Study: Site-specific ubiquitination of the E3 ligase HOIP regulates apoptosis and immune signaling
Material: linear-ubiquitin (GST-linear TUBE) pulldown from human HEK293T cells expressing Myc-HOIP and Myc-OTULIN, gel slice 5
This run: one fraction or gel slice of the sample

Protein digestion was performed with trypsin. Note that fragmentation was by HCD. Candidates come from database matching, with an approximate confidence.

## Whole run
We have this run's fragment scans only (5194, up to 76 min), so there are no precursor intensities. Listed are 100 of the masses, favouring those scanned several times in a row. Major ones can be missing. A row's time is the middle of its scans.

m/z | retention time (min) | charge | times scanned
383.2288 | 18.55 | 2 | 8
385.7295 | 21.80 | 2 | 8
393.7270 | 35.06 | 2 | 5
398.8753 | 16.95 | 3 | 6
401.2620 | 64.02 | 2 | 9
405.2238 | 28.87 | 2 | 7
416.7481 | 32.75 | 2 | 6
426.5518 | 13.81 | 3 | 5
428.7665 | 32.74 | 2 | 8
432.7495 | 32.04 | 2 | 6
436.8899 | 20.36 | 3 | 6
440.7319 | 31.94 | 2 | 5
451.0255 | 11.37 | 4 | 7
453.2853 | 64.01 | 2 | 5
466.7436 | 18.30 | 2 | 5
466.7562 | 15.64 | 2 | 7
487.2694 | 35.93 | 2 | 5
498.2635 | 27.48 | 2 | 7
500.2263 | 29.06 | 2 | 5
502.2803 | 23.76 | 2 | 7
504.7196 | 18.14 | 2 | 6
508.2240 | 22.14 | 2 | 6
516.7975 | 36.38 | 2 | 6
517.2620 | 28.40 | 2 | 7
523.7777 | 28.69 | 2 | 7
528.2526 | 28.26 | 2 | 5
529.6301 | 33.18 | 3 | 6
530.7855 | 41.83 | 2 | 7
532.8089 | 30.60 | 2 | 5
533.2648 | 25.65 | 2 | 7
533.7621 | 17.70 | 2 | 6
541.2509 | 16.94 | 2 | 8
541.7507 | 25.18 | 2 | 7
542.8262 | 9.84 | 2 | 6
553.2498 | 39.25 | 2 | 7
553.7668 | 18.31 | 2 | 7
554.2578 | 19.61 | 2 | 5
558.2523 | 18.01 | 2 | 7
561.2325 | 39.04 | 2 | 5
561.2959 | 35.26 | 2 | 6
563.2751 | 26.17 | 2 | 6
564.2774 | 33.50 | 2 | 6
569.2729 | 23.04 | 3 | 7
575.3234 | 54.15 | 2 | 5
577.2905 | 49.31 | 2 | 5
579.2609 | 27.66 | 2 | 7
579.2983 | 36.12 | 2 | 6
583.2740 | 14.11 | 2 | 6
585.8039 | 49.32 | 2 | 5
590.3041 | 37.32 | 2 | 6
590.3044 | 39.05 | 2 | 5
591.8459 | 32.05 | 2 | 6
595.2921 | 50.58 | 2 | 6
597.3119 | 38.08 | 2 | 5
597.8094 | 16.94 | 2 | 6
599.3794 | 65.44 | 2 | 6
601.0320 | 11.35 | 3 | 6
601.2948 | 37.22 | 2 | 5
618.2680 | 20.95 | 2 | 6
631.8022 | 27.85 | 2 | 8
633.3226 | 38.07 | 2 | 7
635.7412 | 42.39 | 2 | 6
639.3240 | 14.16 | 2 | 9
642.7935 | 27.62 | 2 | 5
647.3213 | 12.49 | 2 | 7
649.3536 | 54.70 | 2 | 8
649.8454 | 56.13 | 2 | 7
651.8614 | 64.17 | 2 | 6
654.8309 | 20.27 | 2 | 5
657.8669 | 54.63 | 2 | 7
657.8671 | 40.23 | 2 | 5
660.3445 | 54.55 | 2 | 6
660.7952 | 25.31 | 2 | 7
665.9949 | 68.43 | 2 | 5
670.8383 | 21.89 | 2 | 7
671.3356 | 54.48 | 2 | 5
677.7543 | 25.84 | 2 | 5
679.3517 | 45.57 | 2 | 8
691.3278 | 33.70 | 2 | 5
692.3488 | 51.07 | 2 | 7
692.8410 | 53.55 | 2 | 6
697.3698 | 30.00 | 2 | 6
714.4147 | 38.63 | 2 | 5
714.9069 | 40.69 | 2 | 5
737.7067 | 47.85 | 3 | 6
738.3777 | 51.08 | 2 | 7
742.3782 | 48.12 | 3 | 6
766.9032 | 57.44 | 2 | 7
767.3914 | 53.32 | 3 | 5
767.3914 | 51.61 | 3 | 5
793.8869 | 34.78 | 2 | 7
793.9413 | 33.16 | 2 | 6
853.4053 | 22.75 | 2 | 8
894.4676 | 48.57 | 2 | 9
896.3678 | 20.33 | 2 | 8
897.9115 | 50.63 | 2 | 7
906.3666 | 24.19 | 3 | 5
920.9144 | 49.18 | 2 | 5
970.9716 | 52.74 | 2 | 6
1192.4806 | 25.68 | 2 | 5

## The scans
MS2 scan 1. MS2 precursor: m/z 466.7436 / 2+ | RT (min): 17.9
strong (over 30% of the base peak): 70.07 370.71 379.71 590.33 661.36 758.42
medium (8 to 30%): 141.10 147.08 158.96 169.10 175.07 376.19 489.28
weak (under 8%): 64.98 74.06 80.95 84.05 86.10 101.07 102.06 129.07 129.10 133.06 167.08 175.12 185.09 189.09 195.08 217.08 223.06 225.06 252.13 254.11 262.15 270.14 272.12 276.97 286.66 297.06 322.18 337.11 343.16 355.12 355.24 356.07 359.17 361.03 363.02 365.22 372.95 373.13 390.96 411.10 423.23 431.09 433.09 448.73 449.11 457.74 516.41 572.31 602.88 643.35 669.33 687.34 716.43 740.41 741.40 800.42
First choice: SSPATADKR
Estimated confidence: 99%
Other candidates: none
From: Protein Shroom3 (SHROOM3, Q8TF72)
Explained peaks:
70.07: Imm-P
74.06: Imm-T
141.10: int PA-CO
147.08: a_2
167.08: int SP-H2O
169.10: int PA
175.07: b_2
175.12: y_1
185.09: int SP
252.13: int PAT-H2O
254.11: b_3-H2O
270.14: int PAT
272.12: b_3
286.66: y_5-H2O++
322.18: y_6-H2O++
343.16: b_4
370.71: y_7-H2O++
379.71: y_7++
423.23: y_8++
457.74: p-H2O++
489.28: y_4
572.31: y_5-H2O
590.33: y_5
643.35: y_6-H2O
661.36: y_6
740.41: y_7-H2O
741.40: y_7-NH3
758.42: y_7

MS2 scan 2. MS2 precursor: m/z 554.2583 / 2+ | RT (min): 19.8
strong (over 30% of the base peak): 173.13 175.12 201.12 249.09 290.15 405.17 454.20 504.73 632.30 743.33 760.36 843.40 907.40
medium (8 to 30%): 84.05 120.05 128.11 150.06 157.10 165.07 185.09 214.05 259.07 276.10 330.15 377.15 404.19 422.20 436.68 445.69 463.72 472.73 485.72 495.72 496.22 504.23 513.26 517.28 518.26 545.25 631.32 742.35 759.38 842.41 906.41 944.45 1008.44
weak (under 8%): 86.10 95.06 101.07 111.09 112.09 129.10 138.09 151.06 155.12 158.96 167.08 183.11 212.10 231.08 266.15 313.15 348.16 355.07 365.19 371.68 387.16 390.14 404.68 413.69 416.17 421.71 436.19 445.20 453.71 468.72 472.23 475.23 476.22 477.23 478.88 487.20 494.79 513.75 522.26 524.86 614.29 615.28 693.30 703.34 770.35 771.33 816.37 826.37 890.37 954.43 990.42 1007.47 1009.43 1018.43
First choice: VTM(+15.99)QNLN(+0.98)DR
Estimated confidence: 85%
Other candidates: VTM(+15.99)QN(+0.98)LNDR 15%
Too few site-determining ions to place the modification firmly.
From: Keratin, type I cytoskeletal 10 (KRT10, P13645) (or a close relative), a common contaminant
Explained peaks (best match):
84.05: Imm-Q-NH3
86.10: Imm-L/I
101.07: Imm-Q
112.09: Imm-R-NH3
173.13: a_2
175.12: y_1
183.11: b_2-H2O
201.12: b_2
231.08: int TM(+15.99)-H2O
249.09: int TM(+15.99)
276.10: int M(+15.99)Q
290.15: y_2
330.15: b_3-H2O
348.16: b_3
371.68: y_6-H2O++
377.15: int TM(+15.99)Q
387.16: y_3-H2O
390.14: int M(+15.99)QN
405.17: y_3
422.20: y_7-CH4SO++
445.20: y_7-H2O++
445.69: y_7-NH3++
454.20: y_7++
472.73: y_8-CH4SO++
476.22: b_4
495.72: y_8-H2O++
496.22: y_8-NH3++
504.73: y_8++
518.26: y_4
522.26: p-CH4SO++
545.25: p-H2O++
614.29: y_5-H2O
615.28: y_5-NH3
632.30: y_5
742.35: y_6-H2O
743.33: y_6-NH3
760.36: y_6
843.40: y_7-CH4SO
890.37: y_7-NH3
907.40: y_7
944.45: y_8-CH4SO
990.42: y_8-H2O
1008.44: y_8

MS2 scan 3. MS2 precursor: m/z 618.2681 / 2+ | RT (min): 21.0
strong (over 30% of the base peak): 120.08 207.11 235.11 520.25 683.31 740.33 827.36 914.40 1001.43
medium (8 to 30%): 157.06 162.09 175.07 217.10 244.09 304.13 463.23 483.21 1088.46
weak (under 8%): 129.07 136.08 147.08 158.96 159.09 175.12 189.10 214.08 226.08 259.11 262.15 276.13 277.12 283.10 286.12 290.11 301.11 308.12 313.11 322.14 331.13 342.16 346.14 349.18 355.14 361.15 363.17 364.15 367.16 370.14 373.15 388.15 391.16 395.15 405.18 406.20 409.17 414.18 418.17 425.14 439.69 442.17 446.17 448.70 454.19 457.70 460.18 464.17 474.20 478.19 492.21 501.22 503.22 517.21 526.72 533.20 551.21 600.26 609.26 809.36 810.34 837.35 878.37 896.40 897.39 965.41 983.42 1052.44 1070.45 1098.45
First choice: FSSSSGYGGGSSR
Estimated confidence: 99%
Other candidates: none
From: Keratin, type I cytoskeletal 9 (KRT9, P35527) (or a close relative), a common contaminant
Explained peaks:
120.08: Imm-F
136.08: Imm-Y
147.08: int SS-CO
157.06: int SS-H2O
175.07: int SS
175.12: y_1
207.11: a_2
217.10: b_2-H2O
235.11: b_2
262.15: y_2
290.11: int SGY-H2O
304.13: b_3-H2O
308.12: int SGY
322.14: b_3
342.16: y_7++
349.18: y_3
391.16: b_4-H2O
395.15: int SSGY
405.18: y_9-H2O++
406.20: y_4
409.17: b_4
414.18: y_9++
448.70: y_10-H2O++
457.70: y_10++
463.23: y_5
478.19: b_5-H2O
492.21: y_11-H2O++
501.22: y_11++
503.22: y_6-NH3
520.25: y_6
609.26: p-H2O++
683.31: y_7
740.33: y_8
809.36: y_9-H2O
810.34: y_9-NH3
827.36: y_9
914.40: y_10
983.42: y_11-H2O
1001.43: y_11
1070.45: y_12-H2O
1088.46: y_12

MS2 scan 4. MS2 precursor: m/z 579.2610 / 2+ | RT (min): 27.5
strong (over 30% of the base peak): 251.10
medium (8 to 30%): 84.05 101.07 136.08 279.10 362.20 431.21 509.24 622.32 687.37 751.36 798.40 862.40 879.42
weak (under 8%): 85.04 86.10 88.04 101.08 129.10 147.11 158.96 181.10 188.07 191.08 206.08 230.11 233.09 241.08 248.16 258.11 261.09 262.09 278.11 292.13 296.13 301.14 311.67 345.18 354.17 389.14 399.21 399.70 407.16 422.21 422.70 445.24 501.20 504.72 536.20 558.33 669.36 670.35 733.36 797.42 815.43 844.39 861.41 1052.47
First choice: DYQELM(+15.99)NTK
Estimated confidence: 99%
Other candidates: none
From: Keratin, type II cytoskeletal 1 (KRT1, P04264) (or a close relative), a common contaminant
Explained peaks:
84.05: Imm-E-H2O
86.10: Imm-L/I
88.04: a_1
101.07: Imm-Q
129.10: y_1-H2O
136.08: Imm-Y
147.11: y_1
230.11: int QE-CO
248.16: y_2
251.10: a_2
258.11: int QE
261.09: b_2-H2O
262.09: int M(+15.99)N
279.10: b_2
292.13: int YQ
311.67: y_5++
345.18: y_3-NH3
362.20: y_3
389.14: b_3-H2O
407.16: b_3
431.21: y_7-H2O++
445.24: y_4-CH4SO
509.24: y_4
536.20: b_4
558.33: y_5-CH4SO
622.32: y_5
687.37: y_6-CH4SO
733.36: y_6-H2O
751.36: y_6
815.43: y_7-CH4SO
861.41: y_7-H2O
862.40: y_7-NH3
879.42: y_7

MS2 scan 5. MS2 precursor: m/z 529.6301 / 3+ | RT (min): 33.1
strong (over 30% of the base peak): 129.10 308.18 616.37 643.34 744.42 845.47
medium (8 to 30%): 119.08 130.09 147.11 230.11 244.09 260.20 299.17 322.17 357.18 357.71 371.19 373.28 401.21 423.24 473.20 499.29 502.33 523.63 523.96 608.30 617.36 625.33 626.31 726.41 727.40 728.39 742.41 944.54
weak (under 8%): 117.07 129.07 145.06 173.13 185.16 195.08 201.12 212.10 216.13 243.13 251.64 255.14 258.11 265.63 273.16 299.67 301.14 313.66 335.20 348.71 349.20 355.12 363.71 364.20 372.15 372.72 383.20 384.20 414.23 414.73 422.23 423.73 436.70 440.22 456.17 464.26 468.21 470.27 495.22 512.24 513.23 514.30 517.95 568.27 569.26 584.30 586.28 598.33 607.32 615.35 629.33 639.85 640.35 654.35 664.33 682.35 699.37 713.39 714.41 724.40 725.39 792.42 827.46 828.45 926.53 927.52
First choice: KENKELTLENQIK
Estimated confidence: 90%
Other candidates: none
From: Probable JmjC domain-containing histone demethylation protein 2C (JMJD1C, Q15652)
Explained peaks:
129.10: y_1-H2O
130.09: y_1-NH3
147.11: y_1
260.20: y_2
357.18: int LEN
363.71: y_6-H2O++
364.20: y_6-NH3++
372.15: int ENQ
372.72: y_6++
414.23: y_7-H2O++
414.73: y_7-NH3++
422.23: b_7++
423.24: y_7++
470.27: b_8-NH3++
523.63: p-H2O+++
523.96: p-NH3+++
629.33: b_5
714.41: a_6
724.40: b_6-H2O
725.39: b_6-NH3
726.41: y_6-H2O
727.40: y_6-NH3
742.41: b_6
744.42: y_6
827.46: y_7-H2O
828.45: y_7-NH3
845.47: y_7

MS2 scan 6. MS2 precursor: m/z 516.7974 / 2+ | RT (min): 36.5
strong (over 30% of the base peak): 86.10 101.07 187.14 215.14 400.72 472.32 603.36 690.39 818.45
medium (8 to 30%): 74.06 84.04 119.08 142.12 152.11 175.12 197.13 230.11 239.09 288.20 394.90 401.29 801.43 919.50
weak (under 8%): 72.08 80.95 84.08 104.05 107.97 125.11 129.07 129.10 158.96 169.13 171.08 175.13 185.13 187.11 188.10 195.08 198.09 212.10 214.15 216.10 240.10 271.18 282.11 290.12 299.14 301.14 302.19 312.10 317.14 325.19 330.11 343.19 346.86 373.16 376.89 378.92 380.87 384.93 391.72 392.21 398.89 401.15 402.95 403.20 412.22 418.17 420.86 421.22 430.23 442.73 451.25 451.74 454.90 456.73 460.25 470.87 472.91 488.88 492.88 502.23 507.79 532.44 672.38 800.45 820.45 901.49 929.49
First choice: LTQSMAIIR
Estimated confidence: 99%
Other candidates: none
From: Glutathione S-transferase class-mu 26 kDa isozyme (P08515, Schistosoma japonicum)
Explained peaks:
74.06: Imm-T
84.04: Imm-Q-NH3
86.10: Imm-L/I
101.07: Imm-Q
104.05: Imm-M
175.12: y_1
185.13: int AI
187.14: a_2
188.10: int QS-CO
197.13: b_2-H2O
198.09: int QS-H2O
212.10: int TQ-H2O
215.14: b_2
216.10: int QS
230.11: int TQ
271.18: y_2-NH3
288.20: y_2
290.12: int SMA
299.14: int TQS-H2O
302.19: y_5++
317.14: int TQS
325.19: b_3-H2O
343.19: b_3
400.72: y_7-H2O++
401.29: y_3
403.20: int SMAI
412.22: b_4-H2O
418.17: int QSMA
430.23: b_4
451.25: y_8-H2O++
451.74: y_8-NH3++
460.25: y_8++
472.32: y_4
507.79: p-H2O++
603.36: y_5
672.38: y_6-H2O
690.39: y_6
800.45: y_7-H2O
801.43: y_7-NH3
818.45: y_7
901.49: y_8-H2O
919.50: y_8

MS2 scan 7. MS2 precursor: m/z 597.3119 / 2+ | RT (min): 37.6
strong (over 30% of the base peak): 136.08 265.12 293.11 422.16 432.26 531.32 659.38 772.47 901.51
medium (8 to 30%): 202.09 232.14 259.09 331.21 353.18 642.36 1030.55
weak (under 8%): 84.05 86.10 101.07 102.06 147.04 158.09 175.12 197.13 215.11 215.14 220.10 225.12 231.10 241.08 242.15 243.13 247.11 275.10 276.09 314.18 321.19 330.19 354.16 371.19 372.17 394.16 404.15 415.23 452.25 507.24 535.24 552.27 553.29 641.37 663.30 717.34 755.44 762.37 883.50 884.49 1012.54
First choice: YEELQVTVGR
Estimated confidence: 99%
Other candidates: none
From: Keratin, type II cytoskeletal 2 epidermal (KRT2, P35908) (or a close relative), a common contaminant
Explained peaks:
84.05: Imm-E-H2O
86.10: Imm-L/I
101.07: Imm-Q
102.06: Imm-E
136.08: Imm-Y
158.09: y_1-NH3
175.12: y_1
215.11: y_2-NH3
215.14: int EL-CO
225.12: int EL-H2O
231.10: int EE-CO
232.14: y_2
241.08: int EE-H2O
242.15: int LQ
243.13: int EL
259.09: int EE
265.12: a_2
275.10: b_2-H2O
293.11: b_2
314.18: y_3-NH3
321.19: y_6-H2O++
330.19: y_6++
331.21: y_3
353.18: int ELQ-H2O
371.19: int ELQ
372.17: int EEL
394.16: a_3
404.15: b_3-H2O
415.23: y_4-NH3
422.16: b_3
432.26: y_4
507.24: a_4
531.32: y_5
535.24: b_4
641.37: y_6-H2O
642.36: y_6-NH3
659.38: y_6
663.30: b_5
755.44: y_7-NH3
762.37: b_6
772.47: y_7
883.50: y_8-H2O
884.49: y_8-NH3
901.51: y_8
1012.54: y_9-H2O
1030.55: y_9

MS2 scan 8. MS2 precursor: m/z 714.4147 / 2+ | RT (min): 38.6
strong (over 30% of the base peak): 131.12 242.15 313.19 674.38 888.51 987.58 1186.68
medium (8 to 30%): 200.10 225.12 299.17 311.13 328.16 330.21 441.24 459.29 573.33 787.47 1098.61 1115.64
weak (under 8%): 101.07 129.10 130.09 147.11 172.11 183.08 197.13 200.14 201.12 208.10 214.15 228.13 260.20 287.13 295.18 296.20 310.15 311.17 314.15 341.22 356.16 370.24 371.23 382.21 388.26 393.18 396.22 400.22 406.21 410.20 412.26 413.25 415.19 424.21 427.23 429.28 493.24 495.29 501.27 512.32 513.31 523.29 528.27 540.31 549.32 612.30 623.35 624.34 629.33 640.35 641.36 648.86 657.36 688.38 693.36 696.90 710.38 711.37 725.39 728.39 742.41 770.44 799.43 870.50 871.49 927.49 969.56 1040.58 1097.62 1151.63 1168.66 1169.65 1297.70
First choice: no reliable match

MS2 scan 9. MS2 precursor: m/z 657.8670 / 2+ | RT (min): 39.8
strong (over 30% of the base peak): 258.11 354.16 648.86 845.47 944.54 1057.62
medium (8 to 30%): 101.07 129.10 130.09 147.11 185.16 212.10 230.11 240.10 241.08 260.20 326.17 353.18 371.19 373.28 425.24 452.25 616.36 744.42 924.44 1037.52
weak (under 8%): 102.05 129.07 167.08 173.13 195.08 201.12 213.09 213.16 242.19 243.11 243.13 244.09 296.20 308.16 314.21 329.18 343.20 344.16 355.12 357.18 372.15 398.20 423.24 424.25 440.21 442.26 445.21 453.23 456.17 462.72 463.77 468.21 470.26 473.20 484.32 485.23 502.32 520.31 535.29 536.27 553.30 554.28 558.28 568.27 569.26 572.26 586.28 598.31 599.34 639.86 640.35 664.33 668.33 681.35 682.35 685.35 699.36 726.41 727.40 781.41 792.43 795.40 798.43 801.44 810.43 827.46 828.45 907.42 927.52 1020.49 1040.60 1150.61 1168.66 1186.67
First choice: QELVTQNELLK
Estimated confidence: 99%
Other candidates: none
From: TNFAIP3-interacting protein 1 (TNIP1, Q15025)
Explained peaks:
101.07: a_1
102.05: Imm-E
129.10: y_1-H2O
130.09: y_1-NH3
147.11: y_1
173.13: int VT-CO
185.16: int LV-CO
201.12: int VT
213.16: int LV
230.11: a_2
240.10: b_2-H2O
241.08: b_2-NH3
242.19: y_2-H2O
243.11: int QN
243.13: int EL
244.09: int NE
258.11: b_2
260.20: y_2
296.20: int LVT-H2O
314.21: int LVT
329.18: int VTQ
343.20: a_3
344.16: int TQN
353.18: b_3-H2O
354.16: b_3-NH3
357.18: int NEL
371.19: b_3
372.15: int QNE
373.28: y_3
423.24: y_7++
442.26: a_4
452.25: b_4-H2O
453.23: b_4-NH3
463.77: y_8-H2O++
470.26: b_4
473.20: int TQNE
484.32: y_4-H2O
485.23: int QNEL
502.32: y_4
520.31: y_9-H2O++
553.30: b_5-H2O
554.28: b_5-NH3
599.34: y_5-NH3
616.36: y_5
648.86: p-H2O++
681.35: b_6-H2O
699.36: b_6
726.41: y_6-H2O
727.40: y_6-NH3
744.42: y_6
795.40: b_7-H2O
827.46: y_7-H2O
828.45: y_7-NH3
845.47: y_7
924.44: b_8-H2O
927.52: y_8-NH3
944.54: y_8
1037.52: b_9-H2O
1040.60: y_9-NH3
1057.62: y_9
1150.61: b_10-H2O
1168.66: y_10-H2O
1186.67: y_10

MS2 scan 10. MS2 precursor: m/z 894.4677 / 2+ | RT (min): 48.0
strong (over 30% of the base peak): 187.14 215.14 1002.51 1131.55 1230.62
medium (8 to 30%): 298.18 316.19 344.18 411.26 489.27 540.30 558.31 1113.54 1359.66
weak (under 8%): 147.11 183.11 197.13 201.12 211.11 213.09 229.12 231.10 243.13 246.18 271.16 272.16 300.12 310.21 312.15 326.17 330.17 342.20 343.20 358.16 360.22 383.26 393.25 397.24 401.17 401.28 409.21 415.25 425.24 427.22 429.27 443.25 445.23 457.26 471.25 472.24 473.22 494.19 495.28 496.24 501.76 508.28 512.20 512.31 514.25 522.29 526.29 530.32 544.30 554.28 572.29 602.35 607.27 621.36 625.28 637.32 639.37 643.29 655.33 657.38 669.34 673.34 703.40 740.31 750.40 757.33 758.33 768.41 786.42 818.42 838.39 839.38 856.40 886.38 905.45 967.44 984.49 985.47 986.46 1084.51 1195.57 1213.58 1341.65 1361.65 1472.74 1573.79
First choice: TITLEVEPSDTIENVK
Estimated confidence: 99%
Other candidates: none
From: Polyubiquitin-C (UBC, P0CG48) (or a close relative)
Explained peaks:
147.11: y_1
187.14: a_2
197.13: b_2-H2O
201.12: int EV-CO
211.11: int EV-H2O
215.14: b_2
229.12: int EV
243.13: int LE
246.18: y_2
298.18: b_3-H2O
300.12: int PSD
312.15: int DTI-H2O
316.19: b_3
326.17: int VEP
330.17: int DTI
342.20: int LEV
343.20: y_3-NH3
344.18: int TLE
358.16: int EVE
360.22: y_3
401.17: int PSDT
401.28: a_4
411.26: b_4-H2O
429.27: b_4
443.25: int TLEV
457.26: int ITLE
471.25: int LEVE
472.24: y_4-NH3
489.27: y_4
501.76: y_9++
514.25: int PSDTI
530.32: a_5
540.30: b_5-H2O
558.31: b_5
602.35: y_5
639.37: b_6-H2O
643.29: int PSDTIE
657.38: b_6
703.40: y_6
768.41: b_7-H2O
786.42: b_7
818.42: y_7
905.45: y_8
984.49: y_9-H2O
1002.51: y_9
1113.54: y_10-H2O
1131.55: y_10
1230.62: y_11
1341.65: y_12-H2O
1359.66: y_12
1472.74: y_13
1573.79: y_14

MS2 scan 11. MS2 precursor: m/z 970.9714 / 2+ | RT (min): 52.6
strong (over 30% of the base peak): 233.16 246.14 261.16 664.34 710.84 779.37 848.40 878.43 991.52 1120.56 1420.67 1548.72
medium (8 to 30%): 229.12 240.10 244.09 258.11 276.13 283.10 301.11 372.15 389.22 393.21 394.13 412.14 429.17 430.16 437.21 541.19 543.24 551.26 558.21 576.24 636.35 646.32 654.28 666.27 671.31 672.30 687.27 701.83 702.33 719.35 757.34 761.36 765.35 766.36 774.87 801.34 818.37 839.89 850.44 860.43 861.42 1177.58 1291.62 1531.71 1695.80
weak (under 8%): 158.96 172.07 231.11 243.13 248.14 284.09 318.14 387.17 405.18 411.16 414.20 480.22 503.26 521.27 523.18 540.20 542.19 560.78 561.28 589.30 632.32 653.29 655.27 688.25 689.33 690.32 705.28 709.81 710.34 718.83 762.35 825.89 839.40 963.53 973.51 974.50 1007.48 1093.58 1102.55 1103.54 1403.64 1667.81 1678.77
First choice: LGEHNIDVLEGNEQFIN
Estimated confidence: 99%
Other candidates: none
From: Trypsin (P00761, Sus scrofa), a common contaminant
Explained peaks:
172.07: int GN
229.12: y_2-NH3
233.16: int FI-CO
240.10: int EQ-H2O
243.13: int LE
244.09: int NE
246.14: y_2
248.14: int QF-CO
258.11: int EQ
261.16: int FI
276.13: int QF
283.10: int EGN-H2O
301.11: int EGN
372.15: int NEQ
387.17: int EQF-H2O
389.22: int QFI
393.21: y_3
405.18: int EQF
414.20: int LEGN
429.17: int GNEQ
430.16: int EGNE
437.21: b_4
480.22: int HNID
503.26: y_4-H2O
521.27: y_4
551.26: b_5
560.78: b_10++
589.30: b_11++
636.35: a_6
646.32: b_12++
664.34: b_6
701.83: b_13-H2O++
702.33: b_13-NH3++
710.84: b_13++
761.36: b_7-H2O
766.36: b_14-NH3++
774.87: b_14++
779.37: b_7
839.40: b_15-H2O++
839.89: b_15-NH3++
848.40: b_15++
850.44: a_8
860.43: b_8-H2O
861.42: b_8-NH3
878.43: b_8
973.51: b_9-H2O
974.50: b_9-NH3
991.52: b_9
1102.55: b_10-H2O
1103.54: b_10-H2O M+1
1120.56: b_10
1177.58: b_11
1291.62: b_12
1403.64: b_13-NH3
1420.67: b_13
1531.71: b_14-NH3
1548.72: b_14
1678.77: b_15-NH3
1695.80: b_15

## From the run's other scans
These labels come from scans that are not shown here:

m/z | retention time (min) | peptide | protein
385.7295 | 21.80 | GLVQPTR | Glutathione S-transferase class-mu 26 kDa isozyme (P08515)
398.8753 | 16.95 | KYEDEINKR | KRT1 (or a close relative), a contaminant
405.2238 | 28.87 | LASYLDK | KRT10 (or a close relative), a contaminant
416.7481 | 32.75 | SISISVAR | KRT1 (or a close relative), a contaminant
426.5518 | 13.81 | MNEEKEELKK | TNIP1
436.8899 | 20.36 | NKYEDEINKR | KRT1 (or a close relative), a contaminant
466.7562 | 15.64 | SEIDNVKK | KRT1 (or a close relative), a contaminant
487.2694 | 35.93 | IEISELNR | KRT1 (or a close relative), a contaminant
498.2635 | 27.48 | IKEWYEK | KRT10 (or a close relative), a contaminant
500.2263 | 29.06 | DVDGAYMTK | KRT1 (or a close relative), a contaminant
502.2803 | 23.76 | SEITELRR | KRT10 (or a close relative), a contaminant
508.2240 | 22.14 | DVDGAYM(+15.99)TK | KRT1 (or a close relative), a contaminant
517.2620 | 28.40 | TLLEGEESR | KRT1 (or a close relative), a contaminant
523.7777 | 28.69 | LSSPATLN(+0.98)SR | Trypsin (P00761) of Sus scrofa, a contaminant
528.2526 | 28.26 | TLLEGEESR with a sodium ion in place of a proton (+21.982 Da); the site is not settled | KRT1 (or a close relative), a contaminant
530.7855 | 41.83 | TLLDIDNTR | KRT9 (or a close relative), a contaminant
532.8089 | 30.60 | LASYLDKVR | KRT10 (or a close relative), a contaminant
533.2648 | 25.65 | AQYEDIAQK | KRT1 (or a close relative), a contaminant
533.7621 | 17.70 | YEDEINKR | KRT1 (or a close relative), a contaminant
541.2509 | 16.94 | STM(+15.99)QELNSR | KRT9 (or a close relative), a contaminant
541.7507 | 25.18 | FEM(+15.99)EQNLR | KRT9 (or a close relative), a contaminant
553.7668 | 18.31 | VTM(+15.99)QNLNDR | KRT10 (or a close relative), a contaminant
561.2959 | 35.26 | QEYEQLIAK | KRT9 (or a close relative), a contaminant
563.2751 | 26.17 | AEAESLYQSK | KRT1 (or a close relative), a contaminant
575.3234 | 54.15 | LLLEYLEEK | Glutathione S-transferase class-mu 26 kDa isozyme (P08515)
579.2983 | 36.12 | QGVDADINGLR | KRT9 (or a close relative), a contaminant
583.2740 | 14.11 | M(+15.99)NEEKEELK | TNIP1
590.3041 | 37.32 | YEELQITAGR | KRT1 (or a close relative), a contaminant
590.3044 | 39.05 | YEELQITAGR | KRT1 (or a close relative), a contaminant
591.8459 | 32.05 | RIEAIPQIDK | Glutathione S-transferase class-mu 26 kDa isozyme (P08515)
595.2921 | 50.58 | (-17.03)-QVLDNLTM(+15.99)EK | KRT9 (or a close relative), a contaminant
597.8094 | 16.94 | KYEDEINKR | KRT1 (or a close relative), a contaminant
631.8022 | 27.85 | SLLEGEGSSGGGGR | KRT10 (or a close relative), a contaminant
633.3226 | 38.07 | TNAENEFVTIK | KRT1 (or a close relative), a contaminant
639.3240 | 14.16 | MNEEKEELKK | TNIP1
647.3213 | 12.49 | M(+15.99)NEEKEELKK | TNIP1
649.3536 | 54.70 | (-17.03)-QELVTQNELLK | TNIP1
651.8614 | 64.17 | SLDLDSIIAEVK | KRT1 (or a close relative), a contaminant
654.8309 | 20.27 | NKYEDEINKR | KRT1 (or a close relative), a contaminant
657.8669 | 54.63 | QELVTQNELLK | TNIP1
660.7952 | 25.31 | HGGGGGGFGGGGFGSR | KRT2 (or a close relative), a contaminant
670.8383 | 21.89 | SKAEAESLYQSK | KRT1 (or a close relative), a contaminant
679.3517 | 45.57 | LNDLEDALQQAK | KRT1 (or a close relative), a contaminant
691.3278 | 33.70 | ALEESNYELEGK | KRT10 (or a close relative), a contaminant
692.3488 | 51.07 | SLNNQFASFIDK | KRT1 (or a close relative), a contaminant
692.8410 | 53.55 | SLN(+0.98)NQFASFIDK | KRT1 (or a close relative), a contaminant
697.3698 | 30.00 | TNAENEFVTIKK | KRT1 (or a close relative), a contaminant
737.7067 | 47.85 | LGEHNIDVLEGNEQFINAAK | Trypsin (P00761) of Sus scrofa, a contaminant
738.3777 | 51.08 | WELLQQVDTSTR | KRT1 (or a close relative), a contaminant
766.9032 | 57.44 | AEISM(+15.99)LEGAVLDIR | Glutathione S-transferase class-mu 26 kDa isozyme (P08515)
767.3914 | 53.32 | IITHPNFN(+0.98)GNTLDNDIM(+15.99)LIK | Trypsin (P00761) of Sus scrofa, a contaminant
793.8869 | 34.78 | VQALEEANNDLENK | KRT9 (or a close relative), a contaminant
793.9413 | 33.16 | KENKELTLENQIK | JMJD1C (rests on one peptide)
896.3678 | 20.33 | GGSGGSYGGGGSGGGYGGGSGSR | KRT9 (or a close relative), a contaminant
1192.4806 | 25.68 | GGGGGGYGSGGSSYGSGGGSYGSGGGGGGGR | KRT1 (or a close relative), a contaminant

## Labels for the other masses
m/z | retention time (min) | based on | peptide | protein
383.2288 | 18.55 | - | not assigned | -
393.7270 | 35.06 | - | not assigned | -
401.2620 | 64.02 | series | likely an ethoxylated polymer, in a series with steps of C2H4O | -
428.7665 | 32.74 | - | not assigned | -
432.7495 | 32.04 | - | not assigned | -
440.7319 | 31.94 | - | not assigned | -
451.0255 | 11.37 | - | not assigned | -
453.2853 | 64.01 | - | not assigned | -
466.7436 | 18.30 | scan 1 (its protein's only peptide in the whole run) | SSPATADKR | SHROOM3 (rests on one peptide)
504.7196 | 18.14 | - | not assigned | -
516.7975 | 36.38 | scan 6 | LTQSMAIIR | Glutathione S-transferase class-mu 26 kDa isozyme (P08515)
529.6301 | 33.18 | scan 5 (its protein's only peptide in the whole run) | KENKELTLENQIK | JMJD1C (rests on one peptide)
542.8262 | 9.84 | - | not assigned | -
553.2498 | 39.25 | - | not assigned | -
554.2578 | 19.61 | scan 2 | VTM(+15.99)QNLN(+0.98)DR (site uncertain) | KRT10 (or a close relative), a contaminant
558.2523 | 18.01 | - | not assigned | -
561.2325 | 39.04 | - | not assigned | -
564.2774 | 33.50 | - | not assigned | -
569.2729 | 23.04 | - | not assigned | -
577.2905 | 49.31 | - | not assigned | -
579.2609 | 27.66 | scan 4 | DYQELM(+15.99)NTK | KRT1 (or a close relative), a contaminant
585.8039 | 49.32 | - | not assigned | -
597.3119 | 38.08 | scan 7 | YEELQVTVGR | KRT2 (or a close relative), a contaminant
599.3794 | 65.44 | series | likely an ethoxylated polymer, in a series with steps of C2H4O | -
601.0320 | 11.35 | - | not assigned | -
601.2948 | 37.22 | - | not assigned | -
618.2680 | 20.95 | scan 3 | FSSSSGYGGGSSR | KRT9 (or a close relative), a contaminant
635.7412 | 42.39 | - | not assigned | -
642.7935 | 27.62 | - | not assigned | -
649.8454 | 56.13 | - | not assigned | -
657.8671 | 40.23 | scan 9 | QELVTQNELLK | TNIP1
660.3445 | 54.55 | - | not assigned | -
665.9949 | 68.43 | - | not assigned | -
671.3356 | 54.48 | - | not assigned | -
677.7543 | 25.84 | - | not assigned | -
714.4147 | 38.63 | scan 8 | not assigned | -
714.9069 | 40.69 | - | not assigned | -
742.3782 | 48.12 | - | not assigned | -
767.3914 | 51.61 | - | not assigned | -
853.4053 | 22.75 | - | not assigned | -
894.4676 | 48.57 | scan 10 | TITLEVEPSDTIENVK | UBC (or a close relative)
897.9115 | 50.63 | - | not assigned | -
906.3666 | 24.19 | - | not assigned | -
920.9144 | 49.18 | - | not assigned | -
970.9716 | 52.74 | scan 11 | LGEHNIDVLEGNEQFIN | Trypsin (P00761) of Sus scrofa, a contaminant

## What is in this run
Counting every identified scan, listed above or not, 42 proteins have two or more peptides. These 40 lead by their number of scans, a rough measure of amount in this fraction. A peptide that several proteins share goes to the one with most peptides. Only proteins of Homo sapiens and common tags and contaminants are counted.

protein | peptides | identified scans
Keratin, type II cytoskeletal 1 (KRT1, P04264), a common contaminant | 65 | 428
Keratin, type I cytoskeletal 9 (KRT9, P35527), a common contaminant | 43 | 284
Trypsin (P00761, Sus scrofa), a common contaminant | 21 | 257
Keratin, type I cytoskeletal 10 (KRT10, P13645), a common contaminant | 35 | 200
TNFAIP3-interacting protein 1 (TNIP1, Q15025) | 8 | 195
Keratin, type II cytoskeletal 2 epidermal (KRT2, P35908), a common contaminant | 43 | 161
Glutathione S-transferase class-mu 26 kDa isozyme (P08515, Schistosoma japonicum) | 22 | 152
E3 ubiquitin-protein ligase RNF31 (RNF31, Q96EP0) | 36 | 111
Hornerin (HRNR, Q86YZ3), a common contaminant | 19 | 48
Keratin, type II cytoskeletal 5 (KRT5, P13647), a common contaminant | 20 | 41
Polyubiquitin-C (UBC, P0CG48) (or a close relative) | 5 | 35
Desmoplakin (DSP, P15924) | 18 | 24
Keratin, type I cytoskeletal 14 (KRT14, P02533), a common contaminant | 11 | 24
DNA damage-binding protein 1 (DDB1, Q16531) | 17 | 23
Keratin, type I cytoskeletal 16 (KRT16, P08779), a common contaminant | 12 | 19
Keratinocyte proline-rich protein (KPRP, Q5T749), a common contaminant | 7 | 17
Desmoglein-1 (DSG1, Q02413), a common contaminant | 10 | 15
Cytochrome c (CYCS, P62894, Bos taurus), a common contaminant | 7 | 14
Keratin, type II cytoskeletal 78 (KRT78, Q8N1N4), a common contaminant | 8 | 11
Filaggrin-2 (FLG2, Q5D862), a common contaminant | 6 | 10
Filaggrin (FLG, P20930), a common contaminant | 4 | 7
Keratin, type II cytoskeletal 6B (KRT6B, P04259) (or a close relative), a common contaminant | 5 | 6
Leucine--tRNA ligase, cytoplasmic (LARS1, Q9P2J5) | 5 | 6
Keratin, type I cytoskeletal 17 (KRT17, Q04695), a common contaminant | 3 | 6
Junction plakoglobin (JUP, P14923) | 5 | 5
Alpha-enolase (ENO1, P06733) | 4 | 5
Cullin-associated NEDD8-dissociated protein 1 (CAND1, Q86VP6) | 4 | 5
Protein KPLCE (KPLCE, Q5T750) | 4 | 5
Serine protease 1 (PRSS1, P07477) | 2 | 5
Keratin, type II cytoskeletal 80 (KRT80, Q6KB66), a common contaminant | 4 | 4
Dermcidin (DCD, P81605), a common contaminant | 2 | 4
Loricrin (LORICRIN, P23490) | 3 | 3
Keratin, type II cytoskeletal 6A (KRT6A, P02538), a common contaminant | 3 | 3
Alpha-1-antiproteinase (SERPINA1, P34955, Bos taurus), a common contaminant | 3 | 3
Actin, cytoplasmic 2 (ACTG1, P63261) (or a close relative) | 2 | 3
Histone H4 (H4C1, P62805) | 2 | 3
Calmodulin-like protein 5 (CALML5, Q9NZT1), a common contaminant | 2 | 3
Plakophilin-1 (PKP1, Q13835) | 2 | 2
Protein-glutamine gamma-glutamyltransferase E (TGM3, Q08188) | 2 | 2
Desmocollin-1 (DSC1, Q08554), a common contaminant | 2 | 2